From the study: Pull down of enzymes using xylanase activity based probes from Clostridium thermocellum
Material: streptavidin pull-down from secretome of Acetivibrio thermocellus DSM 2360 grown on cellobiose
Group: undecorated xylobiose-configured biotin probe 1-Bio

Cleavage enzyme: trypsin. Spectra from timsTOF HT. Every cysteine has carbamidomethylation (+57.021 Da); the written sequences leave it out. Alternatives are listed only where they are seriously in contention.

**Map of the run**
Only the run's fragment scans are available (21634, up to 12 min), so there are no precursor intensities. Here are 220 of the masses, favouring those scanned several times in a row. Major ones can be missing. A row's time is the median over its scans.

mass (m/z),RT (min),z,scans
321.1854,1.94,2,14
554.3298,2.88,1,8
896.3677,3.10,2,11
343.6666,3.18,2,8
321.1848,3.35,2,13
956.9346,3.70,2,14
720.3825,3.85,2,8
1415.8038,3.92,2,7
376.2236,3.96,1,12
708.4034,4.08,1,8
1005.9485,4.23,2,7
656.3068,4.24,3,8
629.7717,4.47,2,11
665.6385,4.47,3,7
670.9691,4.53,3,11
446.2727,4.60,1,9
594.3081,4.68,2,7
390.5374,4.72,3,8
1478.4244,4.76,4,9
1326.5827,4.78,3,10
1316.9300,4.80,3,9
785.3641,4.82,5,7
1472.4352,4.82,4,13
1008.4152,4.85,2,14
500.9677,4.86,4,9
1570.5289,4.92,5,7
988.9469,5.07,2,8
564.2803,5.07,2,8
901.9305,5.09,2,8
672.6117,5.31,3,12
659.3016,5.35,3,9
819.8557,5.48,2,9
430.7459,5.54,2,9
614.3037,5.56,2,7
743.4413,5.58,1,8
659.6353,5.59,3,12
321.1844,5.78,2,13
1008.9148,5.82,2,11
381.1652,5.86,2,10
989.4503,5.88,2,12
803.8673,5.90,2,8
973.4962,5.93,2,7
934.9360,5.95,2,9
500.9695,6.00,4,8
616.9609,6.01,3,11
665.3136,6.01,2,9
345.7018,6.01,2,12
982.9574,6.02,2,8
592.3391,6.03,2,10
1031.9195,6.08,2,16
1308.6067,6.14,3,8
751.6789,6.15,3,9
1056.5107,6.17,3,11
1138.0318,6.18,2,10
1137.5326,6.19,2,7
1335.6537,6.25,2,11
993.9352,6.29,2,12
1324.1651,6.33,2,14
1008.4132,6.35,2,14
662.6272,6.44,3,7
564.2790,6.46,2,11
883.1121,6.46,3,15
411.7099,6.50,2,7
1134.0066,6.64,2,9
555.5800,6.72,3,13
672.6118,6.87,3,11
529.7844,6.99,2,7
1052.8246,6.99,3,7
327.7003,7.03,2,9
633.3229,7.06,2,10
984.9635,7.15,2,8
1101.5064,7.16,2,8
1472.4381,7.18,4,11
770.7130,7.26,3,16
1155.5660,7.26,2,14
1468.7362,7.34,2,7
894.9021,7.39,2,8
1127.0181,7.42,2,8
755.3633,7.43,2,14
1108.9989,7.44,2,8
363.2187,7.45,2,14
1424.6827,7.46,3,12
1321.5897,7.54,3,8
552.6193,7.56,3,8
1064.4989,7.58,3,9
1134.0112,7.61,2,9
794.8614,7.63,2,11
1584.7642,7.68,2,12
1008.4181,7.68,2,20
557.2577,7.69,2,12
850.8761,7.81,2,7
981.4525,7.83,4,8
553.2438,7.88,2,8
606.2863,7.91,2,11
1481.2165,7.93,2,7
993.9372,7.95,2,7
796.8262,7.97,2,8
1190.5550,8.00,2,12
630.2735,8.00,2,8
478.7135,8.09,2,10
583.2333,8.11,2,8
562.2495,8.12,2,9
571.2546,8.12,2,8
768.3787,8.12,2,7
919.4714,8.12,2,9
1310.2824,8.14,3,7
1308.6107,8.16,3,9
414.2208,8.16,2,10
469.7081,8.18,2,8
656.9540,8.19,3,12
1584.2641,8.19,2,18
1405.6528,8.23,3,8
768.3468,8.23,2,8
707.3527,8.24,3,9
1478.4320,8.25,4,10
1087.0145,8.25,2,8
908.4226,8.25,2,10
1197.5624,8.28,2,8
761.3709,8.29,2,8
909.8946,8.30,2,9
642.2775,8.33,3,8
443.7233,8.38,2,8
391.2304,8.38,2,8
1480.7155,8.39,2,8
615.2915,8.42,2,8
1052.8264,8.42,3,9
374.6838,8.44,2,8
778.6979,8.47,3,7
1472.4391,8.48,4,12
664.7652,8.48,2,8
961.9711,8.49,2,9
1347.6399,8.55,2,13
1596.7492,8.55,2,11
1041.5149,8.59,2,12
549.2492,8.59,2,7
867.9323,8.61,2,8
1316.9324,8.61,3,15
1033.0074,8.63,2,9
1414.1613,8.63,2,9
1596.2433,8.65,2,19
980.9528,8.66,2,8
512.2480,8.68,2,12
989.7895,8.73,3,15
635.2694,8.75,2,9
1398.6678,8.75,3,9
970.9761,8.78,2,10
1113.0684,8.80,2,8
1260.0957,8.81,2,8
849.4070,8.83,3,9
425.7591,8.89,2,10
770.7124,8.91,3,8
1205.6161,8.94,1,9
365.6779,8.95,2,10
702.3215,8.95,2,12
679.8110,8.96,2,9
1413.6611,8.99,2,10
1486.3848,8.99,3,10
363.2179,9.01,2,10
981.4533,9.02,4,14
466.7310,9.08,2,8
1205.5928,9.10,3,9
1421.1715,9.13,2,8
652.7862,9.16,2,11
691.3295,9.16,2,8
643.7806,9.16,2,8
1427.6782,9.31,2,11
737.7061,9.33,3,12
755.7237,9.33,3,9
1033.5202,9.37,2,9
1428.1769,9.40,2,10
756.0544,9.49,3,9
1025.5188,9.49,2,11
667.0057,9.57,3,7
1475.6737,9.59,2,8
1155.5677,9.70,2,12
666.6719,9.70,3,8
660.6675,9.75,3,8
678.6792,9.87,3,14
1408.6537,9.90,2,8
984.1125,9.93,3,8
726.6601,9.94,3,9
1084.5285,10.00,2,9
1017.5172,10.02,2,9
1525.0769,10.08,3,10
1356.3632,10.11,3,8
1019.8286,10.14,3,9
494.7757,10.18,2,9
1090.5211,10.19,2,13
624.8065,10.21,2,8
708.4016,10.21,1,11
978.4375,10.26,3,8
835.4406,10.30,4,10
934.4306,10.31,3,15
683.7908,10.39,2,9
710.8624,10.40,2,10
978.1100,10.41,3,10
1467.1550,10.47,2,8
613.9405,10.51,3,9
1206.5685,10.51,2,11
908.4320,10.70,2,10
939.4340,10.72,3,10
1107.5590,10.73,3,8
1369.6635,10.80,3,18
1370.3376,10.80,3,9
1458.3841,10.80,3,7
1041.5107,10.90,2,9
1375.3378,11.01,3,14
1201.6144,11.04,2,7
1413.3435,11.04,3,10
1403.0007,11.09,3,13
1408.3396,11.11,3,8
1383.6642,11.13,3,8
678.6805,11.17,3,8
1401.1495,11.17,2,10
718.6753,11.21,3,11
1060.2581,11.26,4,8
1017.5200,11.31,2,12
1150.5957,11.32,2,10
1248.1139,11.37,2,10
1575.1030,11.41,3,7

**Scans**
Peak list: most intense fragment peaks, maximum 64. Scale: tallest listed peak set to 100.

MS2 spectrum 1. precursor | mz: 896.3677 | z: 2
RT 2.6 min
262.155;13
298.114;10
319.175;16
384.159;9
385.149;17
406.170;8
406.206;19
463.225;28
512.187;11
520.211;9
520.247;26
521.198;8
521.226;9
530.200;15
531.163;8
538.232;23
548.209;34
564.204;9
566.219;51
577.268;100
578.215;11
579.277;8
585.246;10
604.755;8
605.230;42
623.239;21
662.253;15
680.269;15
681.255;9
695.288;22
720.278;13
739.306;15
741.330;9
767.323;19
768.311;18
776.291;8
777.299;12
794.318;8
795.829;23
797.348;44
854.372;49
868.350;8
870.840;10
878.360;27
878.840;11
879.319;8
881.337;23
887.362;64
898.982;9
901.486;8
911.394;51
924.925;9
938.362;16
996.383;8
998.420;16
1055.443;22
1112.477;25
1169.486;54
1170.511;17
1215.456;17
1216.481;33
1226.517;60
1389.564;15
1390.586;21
Best candidate: GGSGGSYGGGGSGGGYGGGSGSR
Certainty: firm, 99%
Competing matches: none
Protein: Keratin, type I cytoskeletal 9 (KRT9, P35527, Homo sapiens) (or a close relative), a common contaminant
Peak identities: [(262.155, "y2"), (298.114, "b5-H2O"), (319.175, "y3"), (385.149, "b6-H2O"), (406.206, "y4"), (463.225, "y5"), (520.247, "y6"), (548.209, "b7-H2O"), (566.219, "b7"), (577.268, "y7"), (585.246, "y15²⁺"), (604.755, "y16-H2O²⁺"), (605.230, "b8-H2O"), (623.239, "b8"), (662.253, "b9-H2O"), (680.269, "b9"), (695.288, "y17²⁺"), (767.323, "y19²⁺"), (776.291, "b11-H2O"), (794.318, "b11"), (795.829, "y20²⁺"), (797.348, "y9"), (854.372, "y10"), (881.337, "b12"), (887.362, "p-H2O²⁺"), (911.394, "y11"), (938.362, "b13"), (998.420, "y12"), (1055.443, "y13"), (1112.477, "y14"), (1169.486, "y15"), (1215.456, "b16"), (1226.517, "y16"), (1389.564, "y17")]

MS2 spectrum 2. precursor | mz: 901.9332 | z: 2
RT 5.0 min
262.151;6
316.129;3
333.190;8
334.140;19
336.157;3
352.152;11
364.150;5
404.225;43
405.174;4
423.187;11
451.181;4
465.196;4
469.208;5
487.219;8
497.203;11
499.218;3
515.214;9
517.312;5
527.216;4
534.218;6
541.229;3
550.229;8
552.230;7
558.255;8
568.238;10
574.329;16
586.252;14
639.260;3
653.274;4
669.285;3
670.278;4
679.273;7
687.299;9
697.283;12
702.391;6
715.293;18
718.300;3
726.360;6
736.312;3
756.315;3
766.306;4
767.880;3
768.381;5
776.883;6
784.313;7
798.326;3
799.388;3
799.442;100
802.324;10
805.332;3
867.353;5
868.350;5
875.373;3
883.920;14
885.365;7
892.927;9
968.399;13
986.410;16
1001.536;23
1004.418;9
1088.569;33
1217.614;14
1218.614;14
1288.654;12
Best candidate: YSTYAESTTPQGIAASR
Certainty: firm, 99%
Competing matches: none
Protein: Beta-xylanase (Cthe_0912, A3DDW7)
Peak identities: [(262.151, "y2"), (333.190, "y3"), (334.140, "b3-H2O"), (336.157, "TYA internal"), (352.152, "b3"), (364.150, "YAE internal"), (404.225, "y4"), (423.187, "STYA internal"), (451.181, "YAES internal"), (465.196, "TYAE internal"), (487.219, "a4"), (497.203, "b4-H2O"), (515.214, "b4"), (517.312, "y5"), (558.255, "a5"), (568.238, "b5-H2O"), (574.329, "y6"), (586.252, "b5"), (687.299, "a6"), (697.283, "b6-H2O"), (702.391, "y7"), (715.293, "b6"), (726.360, "y14²⁺"), (767.880, "y15-H2O²⁺"), (768.381, "y15-H2O²⁺ iso1"), (776.883, "y15²⁺"), (784.313, "b7-H2O"), (799.442, "y8"), (802.324, "b7"), (885.365, "b8-H2O"), (892.927, "p-H2O²⁺"), (986.410, "b9-H2O"), (1001.536, "y10"), (1004.418, "b9"), (1088.569, "y11"), (1217.614, "y12"), (1218.614, "y12 iso1"), (1288.654, "y13")]

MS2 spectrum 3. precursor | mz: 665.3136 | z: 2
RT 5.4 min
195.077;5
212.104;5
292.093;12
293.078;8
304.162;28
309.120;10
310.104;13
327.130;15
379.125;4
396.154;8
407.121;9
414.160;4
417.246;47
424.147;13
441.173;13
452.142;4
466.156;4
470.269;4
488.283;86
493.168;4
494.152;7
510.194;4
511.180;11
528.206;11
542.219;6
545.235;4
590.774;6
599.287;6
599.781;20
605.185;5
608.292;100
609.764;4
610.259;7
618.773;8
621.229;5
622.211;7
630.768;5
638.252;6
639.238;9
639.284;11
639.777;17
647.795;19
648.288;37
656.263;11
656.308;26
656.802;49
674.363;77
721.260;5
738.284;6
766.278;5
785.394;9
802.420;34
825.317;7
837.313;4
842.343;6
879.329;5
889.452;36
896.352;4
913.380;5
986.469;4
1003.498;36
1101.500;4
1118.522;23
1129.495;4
Best candidate: NPDNSQWALER
Certainty: firm, 99%
Competing matches: none
Protein: Beta-xylanase (Cthe_1838, A3DGI0)
Peak identities: [(195.077, "b2-NH3"), (212.104, "b2"), (304.162, "y2"), (309.120, "b3-H2O"), (310.104, "b3-NH3"), (327.130, "b3"), (414.160, "PDNS internal"), (417.246, "y3"), (424.147, "b4-NH3"), (441.173, "b4"), (470.269, "y4-H2O"), (488.283, "y4"), (510.194, "b5-H2O"), (511.180, "b5-NH3"), (528.206, "b5"), (542.219, "PDNSQ internal"), (599.287, "y10-H2O²⁺"), (599.781, "y10-NH3²⁺"), (608.292, "y10²⁺"), (638.252, "b6-H2O"), (639.238, "b6-NH3"), (656.263, "b6"), (656.308, "p-H2O²⁺"), (656.802, "p-NH3²⁺"), (674.363, "y5"), (785.394, "y6-NH3"), (802.420, "y6"), (825.317, "b7-NH3"), (842.343, "b7"), (889.452, "y7"), (896.352, "b8-NH3"), (913.380, "b8"), (986.469, "y8-NH3"), (1003.498, "y8"), (1101.500, "y9-NH3"), (1118.522, "y9")]

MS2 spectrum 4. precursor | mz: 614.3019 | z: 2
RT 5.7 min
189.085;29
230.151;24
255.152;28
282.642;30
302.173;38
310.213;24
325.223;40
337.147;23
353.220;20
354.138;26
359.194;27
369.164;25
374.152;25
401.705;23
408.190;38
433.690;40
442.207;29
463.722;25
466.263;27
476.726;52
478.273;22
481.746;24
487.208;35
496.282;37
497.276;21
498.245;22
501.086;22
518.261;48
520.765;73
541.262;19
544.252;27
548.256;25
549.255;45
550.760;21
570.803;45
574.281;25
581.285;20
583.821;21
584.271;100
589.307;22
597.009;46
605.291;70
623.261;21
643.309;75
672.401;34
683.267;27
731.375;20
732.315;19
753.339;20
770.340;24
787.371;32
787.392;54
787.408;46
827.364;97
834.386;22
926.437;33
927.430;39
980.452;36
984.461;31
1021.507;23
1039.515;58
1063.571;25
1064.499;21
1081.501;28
Best candidate: STLVGHDTFTK plus a sodium ion in place of a proton (+21.982 Da), site not determined
Certainty: good, 90%
Competing matches: none
Protein: Streptavidin (P22629, Streptomyces avidinii), a common contaminant
Peak identities: [(189.085, "b2"), (230.151, "y2-H2O"), (302.173, "b3"), (408.190, "b8-H2O²⁺"), (463.722, "y8²⁺"), (478.273, "y4-H2O"), (496.282, "y4"), (605.291, "p-H2O²⁺"), (732.315, "b7"), (770.340, "y6"), (827.364, "y7"), (926.437, "y8"), (980.452, "b9"), (1021.507, "y9-H2O"), (1039.515, "y9"), (1081.501, "b10")]

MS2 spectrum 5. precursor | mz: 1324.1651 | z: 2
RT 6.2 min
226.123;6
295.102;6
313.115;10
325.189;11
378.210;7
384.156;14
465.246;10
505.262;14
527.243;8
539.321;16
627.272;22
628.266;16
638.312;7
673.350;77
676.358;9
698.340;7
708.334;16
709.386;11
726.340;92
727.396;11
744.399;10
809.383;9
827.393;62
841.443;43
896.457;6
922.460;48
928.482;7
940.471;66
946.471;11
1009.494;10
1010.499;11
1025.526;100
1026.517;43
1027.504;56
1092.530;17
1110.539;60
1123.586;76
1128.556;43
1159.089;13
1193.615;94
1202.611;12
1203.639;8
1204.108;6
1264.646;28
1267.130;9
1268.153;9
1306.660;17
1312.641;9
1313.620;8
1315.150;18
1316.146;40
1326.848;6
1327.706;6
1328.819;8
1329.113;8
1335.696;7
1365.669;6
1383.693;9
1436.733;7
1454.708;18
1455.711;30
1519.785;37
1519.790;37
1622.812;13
Best candidate: DGASAPQVTLSTPSAAPAPSPAPAQETK
Certainty: firm, 99%
Competing matches: none
Protein: Biotin/lipoyl attachment domain-containing protein (Cthe_0700, A3DDA6)
Peak identities: [(313.115, "b4-H2O"), (325.189, "PQV internal"), (384.156, "b5-H2O"), (465.246, "PAPAQ internal"), (505.262, "y4"), (527.243, "PAQET internal"), (539.321, "PQVTL internal"), (627.272, "b7"), (673.350, "y6"), (708.334, "b8-H2O"), (726.340, "b8"), (744.399, "y7"), (809.383, "b9-H2O"), (827.393, "b9"), (841.443, "y8"), (922.460, "b10-H2O"), (928.482, "y9"), (940.471, "b10"), (1009.494, "b11-H2O"), (1010.499, "b11-NH3"), (1025.526, "y10"), (1027.504, "b11"), (1110.539, "b12-H2O"), (1123.586, "y23²⁺"), (1128.556, "b12"), (1159.089, "y24²⁺"), (1193.615, "y12"), (1202.611, "y25²⁺"), (1264.646, "y13"), (1312.641, "b14"), (1315.150, "p-H2O²⁺"), (1335.696, "y14"), (1365.669, "b15-H2O"), (1383.693, "b15"), (1454.708, "b16"), (1455.711, "b16 iso1"), (1519.785, "y16"), (1622.812, "b18")]

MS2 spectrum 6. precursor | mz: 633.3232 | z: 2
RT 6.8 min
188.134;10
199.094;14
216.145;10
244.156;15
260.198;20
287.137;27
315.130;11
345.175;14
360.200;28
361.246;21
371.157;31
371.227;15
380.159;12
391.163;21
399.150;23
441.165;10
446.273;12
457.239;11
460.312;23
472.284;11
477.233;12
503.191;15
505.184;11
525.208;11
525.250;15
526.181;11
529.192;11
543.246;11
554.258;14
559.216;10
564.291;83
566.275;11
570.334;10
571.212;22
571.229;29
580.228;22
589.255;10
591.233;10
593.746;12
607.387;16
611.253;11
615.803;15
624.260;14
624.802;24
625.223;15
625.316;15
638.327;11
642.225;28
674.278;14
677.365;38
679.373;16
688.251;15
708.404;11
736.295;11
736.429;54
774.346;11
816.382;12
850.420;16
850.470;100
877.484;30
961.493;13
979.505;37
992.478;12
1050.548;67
Best candidate: TNAENEFVTIK
Certainty: firm, 99%
Competing matches: none
Protein: Keratin, type II cytoskeletal 1 (KRT1, P04264, Homo sapiens) (or a close relative), a common contaminant
Peak identities: [(260.198, "y2"), (287.137, "b3"), (315.130, "NAE internal"), (360.200, "y6-NH3²⁺"), (361.246, "y3"), (391.163, "NEF internal"), (399.150, "b4-NH3"), (460.312, "y4"), (477.233, "EFVT internal"), (607.387, "y5"), (624.802, "p-NH3²⁺"), (736.429, "y6"), (850.470, "y7"), (961.493, "y8-H2O"), (979.505, "y8"), (1050.548, "y9")]

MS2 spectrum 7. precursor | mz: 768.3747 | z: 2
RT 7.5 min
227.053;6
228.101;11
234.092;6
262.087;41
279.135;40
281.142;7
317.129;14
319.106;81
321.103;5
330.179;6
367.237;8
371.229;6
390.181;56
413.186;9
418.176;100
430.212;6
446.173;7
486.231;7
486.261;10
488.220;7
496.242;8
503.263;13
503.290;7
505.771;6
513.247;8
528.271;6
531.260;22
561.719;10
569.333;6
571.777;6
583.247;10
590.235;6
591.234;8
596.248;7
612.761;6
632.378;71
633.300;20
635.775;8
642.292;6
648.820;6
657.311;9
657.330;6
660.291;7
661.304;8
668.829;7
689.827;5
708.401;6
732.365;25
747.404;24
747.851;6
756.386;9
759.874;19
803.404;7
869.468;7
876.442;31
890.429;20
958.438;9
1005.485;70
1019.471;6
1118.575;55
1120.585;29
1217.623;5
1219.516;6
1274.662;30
Best candidate: TCGVIEEDPAFGIK
Certainty: firm, 99%
Competing matches: none
Protein: Aldehyde-alcohol dehydrogenase (Cthe_0423, A3DCI2)
Peak identities: [(234.092, "a2"), (262.087, "b2"), (317.129, "CGV internal"), (319.106, "b3"), (390.181, "a4"), (418.176, "b4"), (430.212, "y8-NH3²⁺"), (503.263, "a5"), (513.247, "b5-H2O"), (531.260, "b5"), (632.378, "y6"), (642.292, "b6-H2O"), (660.291, "b6"), (747.404, "y7"), (759.874, "p-NH3²⁺"), (876.442, "y8"), (1005.485, "y9"), (1118.575, "y10"), (1217.623, "y11"), (1219.516, "b11"), (1274.662, "y12")]

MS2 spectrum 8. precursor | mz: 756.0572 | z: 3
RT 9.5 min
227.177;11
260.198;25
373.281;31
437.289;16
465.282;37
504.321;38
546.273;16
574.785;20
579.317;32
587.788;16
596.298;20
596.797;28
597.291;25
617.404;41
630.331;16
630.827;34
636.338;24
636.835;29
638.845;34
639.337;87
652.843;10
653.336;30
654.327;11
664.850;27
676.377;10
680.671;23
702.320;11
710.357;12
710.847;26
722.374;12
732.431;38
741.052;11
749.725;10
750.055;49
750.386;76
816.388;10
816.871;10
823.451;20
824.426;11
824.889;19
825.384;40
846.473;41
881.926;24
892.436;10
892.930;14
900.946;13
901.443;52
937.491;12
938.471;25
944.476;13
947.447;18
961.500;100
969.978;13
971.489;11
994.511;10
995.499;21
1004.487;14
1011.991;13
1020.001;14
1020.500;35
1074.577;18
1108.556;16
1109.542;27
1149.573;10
Best candidate: IITHPNFNGN[Ammonia-loss]TLDNDIMLIK
Certainty: fair, 65%
Competing matches: none
Protein: Trypsin (P00761, Sus scrofa), a common contaminant, if the peptide is right
Peak identities: [(227.177, "b2"), (260.198, "y2"), (373.281, "y3"), (437.289, "a4"), (465.282, "b4"), (504.321, "y4"), (546.273, "b10²⁺"), (579.317, "y10-H2O²⁺"), (587.788, "b11-H2O²⁺"), (596.797, "b11²⁺"), (617.404, "y5"), (636.835, "y11²⁺"), (653.336, "b12²⁺"), (676.377, "b6"), (680.671, "y18³⁺"), (702.320, "b13-NH3²⁺"), (710.847, "b13²⁺"), (722.374, "y13²⁺"), (732.431, "y6"), (750.055, "p-H2O³⁺"), (750.386, "p-NH3³⁺"), (816.388, "b15-H2O²⁺"), (816.871, "b15-NH3²⁺"), (823.451, "b7"), (825.384, "b15²⁺"), (846.473, "y7"), (881.926, "b16²⁺"), (892.436, "y16-H2O²⁺"), (892.930, "y16-NH3²⁺"), (901.443, "y16²⁺"), (937.491, "b8"), (944.476, "y8-NH3"), (947.447, "b17²⁺"), (961.500, "y8"), (969.978, "y17²⁺"), (994.511, "b9"), (1011.991, "y18-NH3²⁺"), (1020.500, "y18²⁺"), (1074.577, "y9")]

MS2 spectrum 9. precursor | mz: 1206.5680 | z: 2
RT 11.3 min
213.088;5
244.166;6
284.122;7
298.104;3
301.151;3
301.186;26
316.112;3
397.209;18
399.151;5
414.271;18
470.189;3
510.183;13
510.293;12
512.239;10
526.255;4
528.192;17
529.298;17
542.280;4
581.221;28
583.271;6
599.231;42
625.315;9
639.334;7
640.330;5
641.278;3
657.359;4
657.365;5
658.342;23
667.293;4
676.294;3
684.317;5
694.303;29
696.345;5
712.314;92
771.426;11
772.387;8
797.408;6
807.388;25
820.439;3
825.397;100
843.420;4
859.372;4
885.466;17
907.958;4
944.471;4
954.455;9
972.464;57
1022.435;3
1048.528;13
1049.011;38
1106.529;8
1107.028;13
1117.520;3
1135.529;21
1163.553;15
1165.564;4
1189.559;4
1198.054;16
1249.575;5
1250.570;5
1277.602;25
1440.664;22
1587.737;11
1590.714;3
Best candidate: EADPDALLFYNDYNIEDLGPK
Certainty: firm, 99%
Competing matches: none
Protein: Endo-1,4-beta-xylanase Z (xynZ, P10478)
Peak identities: [(213.088, "DP internal"), (244.166, "y2"), (284.122, "ADP internal"), (298.104, "b3-H2O"), (301.186, "y3"), (316.112, "b3"), (397.209, "PDAL internal"), (399.151, "ADPD internal"), (414.271, "y4"), (510.183, "b5-H2O"), (510.293, "PDALL internal"), (528.192, "b5"), (529.298, "y5"), (581.221, "b6-H2O"), (599.231, "b6"), (640.330, "y6-H2O"), (657.359, "PDALLF internal"), (658.342, "y6"), (684.317, "a7"), (694.303, "b7-H2O"), (712.314, "b7"), (771.426, "y7"), (797.408, "a8"), (807.388, "b8-H2O"), (825.397, "b8"), (885.466, "y8"), (944.471, "a9"), (954.455, "b9-H2O"), (972.464, "b9"), (1048.528, "y9"), (1049.011, "y18²⁺"), (1106.529, "y19²⁺"), (1107.028, "y19²⁺ iso1"), (1117.520, "b10-H2O"), (1135.529, "b10"), (1163.553, "y10"), (1198.054, "p-NH3²⁺"), (1249.575, "b11"), (1250.570, "b11 iso1"), (1277.602, "y11"), (1440.664, "y12"), (1587.737, "y13")]

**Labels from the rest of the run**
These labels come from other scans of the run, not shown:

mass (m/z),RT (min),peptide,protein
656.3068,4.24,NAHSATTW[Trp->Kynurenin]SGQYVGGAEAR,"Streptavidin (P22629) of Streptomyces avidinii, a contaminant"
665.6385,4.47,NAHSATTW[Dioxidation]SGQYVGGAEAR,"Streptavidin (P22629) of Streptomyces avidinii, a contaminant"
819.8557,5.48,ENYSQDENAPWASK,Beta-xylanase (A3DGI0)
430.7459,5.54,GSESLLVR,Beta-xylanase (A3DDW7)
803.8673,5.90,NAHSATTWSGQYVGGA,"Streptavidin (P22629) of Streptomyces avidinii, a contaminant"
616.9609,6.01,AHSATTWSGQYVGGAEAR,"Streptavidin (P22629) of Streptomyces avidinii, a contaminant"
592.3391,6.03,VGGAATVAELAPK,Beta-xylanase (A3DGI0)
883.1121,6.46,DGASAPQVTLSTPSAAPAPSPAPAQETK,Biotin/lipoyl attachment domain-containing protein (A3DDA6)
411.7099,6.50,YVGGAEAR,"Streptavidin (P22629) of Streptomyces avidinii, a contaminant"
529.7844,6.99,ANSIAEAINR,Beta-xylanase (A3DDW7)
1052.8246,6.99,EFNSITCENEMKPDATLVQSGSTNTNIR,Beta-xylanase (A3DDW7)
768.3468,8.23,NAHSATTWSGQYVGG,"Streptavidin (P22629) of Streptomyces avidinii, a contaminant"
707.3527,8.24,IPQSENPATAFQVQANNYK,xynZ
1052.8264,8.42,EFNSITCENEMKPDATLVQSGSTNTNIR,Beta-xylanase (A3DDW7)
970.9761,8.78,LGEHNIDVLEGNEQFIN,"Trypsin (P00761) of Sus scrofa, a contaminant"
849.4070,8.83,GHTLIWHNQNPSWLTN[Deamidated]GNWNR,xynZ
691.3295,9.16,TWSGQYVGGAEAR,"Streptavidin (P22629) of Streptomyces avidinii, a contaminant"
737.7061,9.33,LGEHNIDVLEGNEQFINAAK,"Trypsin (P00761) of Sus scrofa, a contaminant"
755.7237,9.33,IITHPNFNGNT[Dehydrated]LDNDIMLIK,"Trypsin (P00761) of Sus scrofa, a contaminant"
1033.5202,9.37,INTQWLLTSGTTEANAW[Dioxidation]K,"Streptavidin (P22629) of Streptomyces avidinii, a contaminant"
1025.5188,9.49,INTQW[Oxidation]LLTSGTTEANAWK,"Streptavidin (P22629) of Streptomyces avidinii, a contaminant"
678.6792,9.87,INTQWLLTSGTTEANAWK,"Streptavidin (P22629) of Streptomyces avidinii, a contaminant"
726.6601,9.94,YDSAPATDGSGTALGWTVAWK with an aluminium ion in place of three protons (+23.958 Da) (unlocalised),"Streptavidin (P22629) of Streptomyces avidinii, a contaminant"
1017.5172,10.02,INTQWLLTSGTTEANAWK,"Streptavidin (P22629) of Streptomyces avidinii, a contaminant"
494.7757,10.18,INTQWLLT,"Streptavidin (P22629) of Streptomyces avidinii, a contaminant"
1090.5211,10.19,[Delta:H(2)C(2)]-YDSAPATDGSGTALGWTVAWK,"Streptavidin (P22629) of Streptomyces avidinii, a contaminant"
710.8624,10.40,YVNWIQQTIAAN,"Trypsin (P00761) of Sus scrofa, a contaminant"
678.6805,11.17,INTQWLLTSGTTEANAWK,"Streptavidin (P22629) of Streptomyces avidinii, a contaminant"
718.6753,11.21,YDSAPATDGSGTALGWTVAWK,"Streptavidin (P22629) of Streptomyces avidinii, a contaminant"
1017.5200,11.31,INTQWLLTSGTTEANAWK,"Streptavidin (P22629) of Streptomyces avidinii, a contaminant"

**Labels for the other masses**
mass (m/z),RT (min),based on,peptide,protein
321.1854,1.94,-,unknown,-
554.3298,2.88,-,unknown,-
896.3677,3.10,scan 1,GGSGGSYGGGGSGGGYGGGSGSR,"KRT9 of Homo sapiens (or a close relative), a contaminant"
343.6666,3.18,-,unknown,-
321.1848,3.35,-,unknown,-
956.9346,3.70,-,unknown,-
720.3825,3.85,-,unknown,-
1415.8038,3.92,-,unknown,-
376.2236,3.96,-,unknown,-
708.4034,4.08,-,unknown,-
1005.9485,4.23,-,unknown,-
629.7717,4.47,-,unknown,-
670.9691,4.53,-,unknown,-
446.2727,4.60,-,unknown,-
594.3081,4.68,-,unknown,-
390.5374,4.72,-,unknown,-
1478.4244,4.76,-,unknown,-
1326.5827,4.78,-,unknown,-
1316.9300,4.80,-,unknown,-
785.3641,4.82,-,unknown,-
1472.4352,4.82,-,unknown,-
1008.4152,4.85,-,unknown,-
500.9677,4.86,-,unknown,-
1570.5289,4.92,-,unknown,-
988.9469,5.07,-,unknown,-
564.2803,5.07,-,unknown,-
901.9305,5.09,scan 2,YSTYAESTTPQGIAASR,Beta-xylanase (A3DDW7)
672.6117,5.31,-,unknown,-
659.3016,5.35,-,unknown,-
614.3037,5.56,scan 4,STLVGHDTFTK with a sodium ion in place of a proton (+21.982 Da) (unlocalised),"Streptavidin (P22629) of Streptomyces avidinii, a contaminant"
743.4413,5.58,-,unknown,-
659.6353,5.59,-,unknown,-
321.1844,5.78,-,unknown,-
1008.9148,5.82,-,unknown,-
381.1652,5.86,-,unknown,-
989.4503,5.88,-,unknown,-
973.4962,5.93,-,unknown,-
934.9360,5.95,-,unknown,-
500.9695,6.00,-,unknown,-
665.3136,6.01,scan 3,NPDNSQWALER,Beta-xylanase (A3DGI0)
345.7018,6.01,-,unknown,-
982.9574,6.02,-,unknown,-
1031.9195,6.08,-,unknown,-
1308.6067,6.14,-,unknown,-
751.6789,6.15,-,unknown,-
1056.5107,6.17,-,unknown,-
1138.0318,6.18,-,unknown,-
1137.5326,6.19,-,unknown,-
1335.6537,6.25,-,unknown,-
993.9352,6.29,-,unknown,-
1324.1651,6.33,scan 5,DGASAPQVTLSTPSAAPAPSPAPAQETK,Biotin/lipoyl attachment domain-containing protein (A3DDA6)
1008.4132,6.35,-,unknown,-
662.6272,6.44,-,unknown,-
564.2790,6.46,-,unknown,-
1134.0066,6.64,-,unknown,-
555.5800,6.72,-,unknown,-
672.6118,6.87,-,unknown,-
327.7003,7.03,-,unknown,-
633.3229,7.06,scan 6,TNAENEFVTIK,"KRT1 of Homo sapiens (or a close relative), a contaminant"
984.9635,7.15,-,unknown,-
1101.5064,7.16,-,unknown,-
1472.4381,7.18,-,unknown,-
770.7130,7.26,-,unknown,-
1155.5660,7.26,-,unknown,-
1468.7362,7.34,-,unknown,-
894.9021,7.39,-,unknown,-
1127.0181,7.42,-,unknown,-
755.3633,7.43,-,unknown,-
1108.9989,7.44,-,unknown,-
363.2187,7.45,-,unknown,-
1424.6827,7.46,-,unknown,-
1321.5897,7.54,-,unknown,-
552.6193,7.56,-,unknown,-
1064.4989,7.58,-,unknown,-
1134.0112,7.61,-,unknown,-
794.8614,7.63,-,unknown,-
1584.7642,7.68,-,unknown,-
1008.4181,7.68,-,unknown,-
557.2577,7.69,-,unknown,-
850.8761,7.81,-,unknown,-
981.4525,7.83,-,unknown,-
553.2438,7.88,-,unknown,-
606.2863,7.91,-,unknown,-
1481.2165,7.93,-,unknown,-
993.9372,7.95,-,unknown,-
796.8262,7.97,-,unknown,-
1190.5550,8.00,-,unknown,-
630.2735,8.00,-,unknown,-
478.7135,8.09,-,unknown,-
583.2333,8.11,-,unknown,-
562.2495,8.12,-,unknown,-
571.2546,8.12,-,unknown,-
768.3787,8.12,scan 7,TCGVIEEDPAFGIK,Aldehyde-alcohol dehydrogenase (A3DCI2)
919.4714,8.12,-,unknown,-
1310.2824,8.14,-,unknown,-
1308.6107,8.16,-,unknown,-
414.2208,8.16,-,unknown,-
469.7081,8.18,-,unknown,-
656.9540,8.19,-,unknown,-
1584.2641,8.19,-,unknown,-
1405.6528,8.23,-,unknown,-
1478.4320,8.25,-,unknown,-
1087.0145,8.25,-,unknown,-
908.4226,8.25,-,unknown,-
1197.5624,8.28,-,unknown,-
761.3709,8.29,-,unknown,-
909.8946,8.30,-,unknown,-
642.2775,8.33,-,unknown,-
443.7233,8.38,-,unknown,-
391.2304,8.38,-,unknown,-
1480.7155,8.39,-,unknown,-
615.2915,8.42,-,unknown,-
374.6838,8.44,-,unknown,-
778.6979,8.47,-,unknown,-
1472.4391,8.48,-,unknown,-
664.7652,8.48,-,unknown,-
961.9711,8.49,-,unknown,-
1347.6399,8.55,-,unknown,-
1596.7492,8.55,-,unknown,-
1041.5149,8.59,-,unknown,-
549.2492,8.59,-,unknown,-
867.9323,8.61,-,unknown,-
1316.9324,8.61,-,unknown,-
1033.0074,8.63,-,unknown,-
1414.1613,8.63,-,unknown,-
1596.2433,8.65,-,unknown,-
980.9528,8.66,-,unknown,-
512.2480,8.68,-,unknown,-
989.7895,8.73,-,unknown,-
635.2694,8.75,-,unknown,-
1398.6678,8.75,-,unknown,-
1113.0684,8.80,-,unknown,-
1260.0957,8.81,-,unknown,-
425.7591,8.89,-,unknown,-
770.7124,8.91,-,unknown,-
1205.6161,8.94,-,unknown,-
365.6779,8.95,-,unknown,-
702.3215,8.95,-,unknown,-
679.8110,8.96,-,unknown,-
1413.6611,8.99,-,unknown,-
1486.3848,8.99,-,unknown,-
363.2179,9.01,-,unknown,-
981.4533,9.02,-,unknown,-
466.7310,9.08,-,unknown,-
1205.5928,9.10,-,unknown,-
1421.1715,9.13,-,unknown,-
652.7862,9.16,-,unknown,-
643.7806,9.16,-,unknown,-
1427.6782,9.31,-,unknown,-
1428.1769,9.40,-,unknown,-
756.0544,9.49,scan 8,IITHPNFNGN[Ammonia-loss]TLDNDIMLIK (uncertain),"Trypsin (P00761) of Sus scrofa, a contaminant, if the peptide is right"
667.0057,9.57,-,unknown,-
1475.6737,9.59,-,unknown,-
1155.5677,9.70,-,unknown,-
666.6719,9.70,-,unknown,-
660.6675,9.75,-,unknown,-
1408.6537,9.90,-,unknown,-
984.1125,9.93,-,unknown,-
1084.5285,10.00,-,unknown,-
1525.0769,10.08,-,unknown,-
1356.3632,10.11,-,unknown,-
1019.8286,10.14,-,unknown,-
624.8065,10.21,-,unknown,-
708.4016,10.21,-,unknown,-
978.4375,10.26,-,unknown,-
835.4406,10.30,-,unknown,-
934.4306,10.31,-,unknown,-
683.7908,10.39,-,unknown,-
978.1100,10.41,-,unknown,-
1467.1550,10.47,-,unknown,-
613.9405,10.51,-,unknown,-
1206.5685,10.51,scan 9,EADPDALLFYNDYNIEDLGPK,xynZ
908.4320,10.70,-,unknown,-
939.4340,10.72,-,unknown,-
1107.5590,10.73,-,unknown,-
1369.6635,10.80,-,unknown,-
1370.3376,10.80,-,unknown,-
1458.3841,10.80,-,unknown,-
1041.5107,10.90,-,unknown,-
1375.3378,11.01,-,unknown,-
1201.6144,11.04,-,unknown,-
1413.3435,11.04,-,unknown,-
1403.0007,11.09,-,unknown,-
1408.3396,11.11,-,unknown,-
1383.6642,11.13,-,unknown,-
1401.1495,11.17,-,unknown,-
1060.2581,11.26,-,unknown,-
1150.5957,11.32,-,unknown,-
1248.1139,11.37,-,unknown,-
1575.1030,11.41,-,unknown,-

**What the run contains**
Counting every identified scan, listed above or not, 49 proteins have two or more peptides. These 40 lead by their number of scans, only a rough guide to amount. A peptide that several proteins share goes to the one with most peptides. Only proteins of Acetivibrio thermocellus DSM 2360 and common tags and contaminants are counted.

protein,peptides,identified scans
"Streptavidin (P22629, Streptomyces avidinii), a common contaminant",63,1149
"Beta-xylanase (Cthe_0912, A3DDW7)",71,384
"Endo-1,4-beta-xylanase Z (xynZ, P10478)",67,310
"Trypsin (P00761, Sus scrofa), a common contaminant",39,275
"Beta-xylanase (Cthe_1838, A3DGI0)",43,192
"Keratin, type II cytoskeletal 1 (KRT1, P04264, Homo sapiens), a common contaminant",39,152
"Keratin, type I cytoskeletal 9 (KRT9, P35527, Homo sapiens), a common contaminant",35,119
"Biotin/lipoyl attachment domain-containing protein (Cthe_0700, A3DDA6)",17,77
"Periplasmic binding protein/LacI transcriptional regulator (Cthe_0393, A3DCF2)",16,55
"Extracellular solute-binding protein family 1 (Cthe_1020, A3DE73)",21,49
"Keratin, type I cytoskeletal 10 (KRT10, P13645, Homo sapiens), a common contaminant",22,37
"Ig domain protein (Cthe_2348, A3DHX1)",25,32
"Keratin, type II cytoskeletal 2 epidermal (KRT2, P35908, Homo sapiens), a common contaminant",16,23
"Beta-xylanase (Cthe_2590, A3DIL1)",12,19
"Aldehyde-alcohol dehydrogenase (Cthe_0423, A3DCI2)",14,17
"Lipoprotein (Cthe_1555, A3DFQ2)",10,16
"Alcohol dehydrogenase GroES domain protein (Cthe_0388, A3DCE7)",9,12
"Hornerin (HRNR, Q86YZ3, Homo sapiens), a common contaminant",10,11
"Carbohydrate-binding CenC domain protein (Cthe_2805, A3DJ75)",9,10
"Keratin, type I cytoskeletal 14 (KRT14, P02533, Homo sapiens), a common contaminant",8,10
"Alkyl hydroperoxide reductase C (Cthe_1965, A3DGV4)",7,10
"Endoglucanase C (celC, A3DJ77)",8,8
"Keratin, type II cytoskeletal 5 (KRT5, P13647, Homo sapiens), a common contaminant",6,6
"Fructose-bisphosphate aldolase (Cthe_0349, A3DCA8)",6,6
"Phosphoenolpyruvate carboxykinase [GTP] (pckG, A3DJE3)",5,5
"Pyrophosphate--fructose 6-phosphate 1-phosphotransferase (pfp, A3DCA6)",5,5
"Iron-containing alcohol dehydrogenase (Cthe_0394, A3DCF3)",5,5
"Flotillin-like protein FloA (floA, A3DDR3)",4,5
"Dermcidin (DCD, P81605, Homo sapiens), a common contaminant",3,5
"Carbohydrate binding family 25 (Cthe_3163, A3DK79)",3,5
"Copper amine oxidase-like domain-containing protein (Cthe_1912, A3DGQ2)",3,4
"Endoglucanase A (celA, A3DC29)",3,3
"Triosephosphate isomerase (tpiA, A3DBQ1)",3,3
"Keratin, type II cytoskeletal 6A (KRT6A, P02538, Homo sapiens), a common contaminant",3,3
"Glyceraldehyde-3-phosphate dehydrogenase (Cthe_0137, A3DBP9)",3,3
"NADH dehydrogenase (Quinone) (Cthe_0429, A3DCI8)",2,3
"Aminoglycoside phosphotransferase (Cthe_0424, A3DCI3)",2,3
"Elongation factor Tu (tuf, A3DJ00)",2,2
"Keratin, type I cytoskeletal 16 (KRT16, P08779, Homo sapiens), a common contaminant",2,2
"Apolipoprotein A-I (APOA1, P15497, Bos taurus), a common contaminant",2,2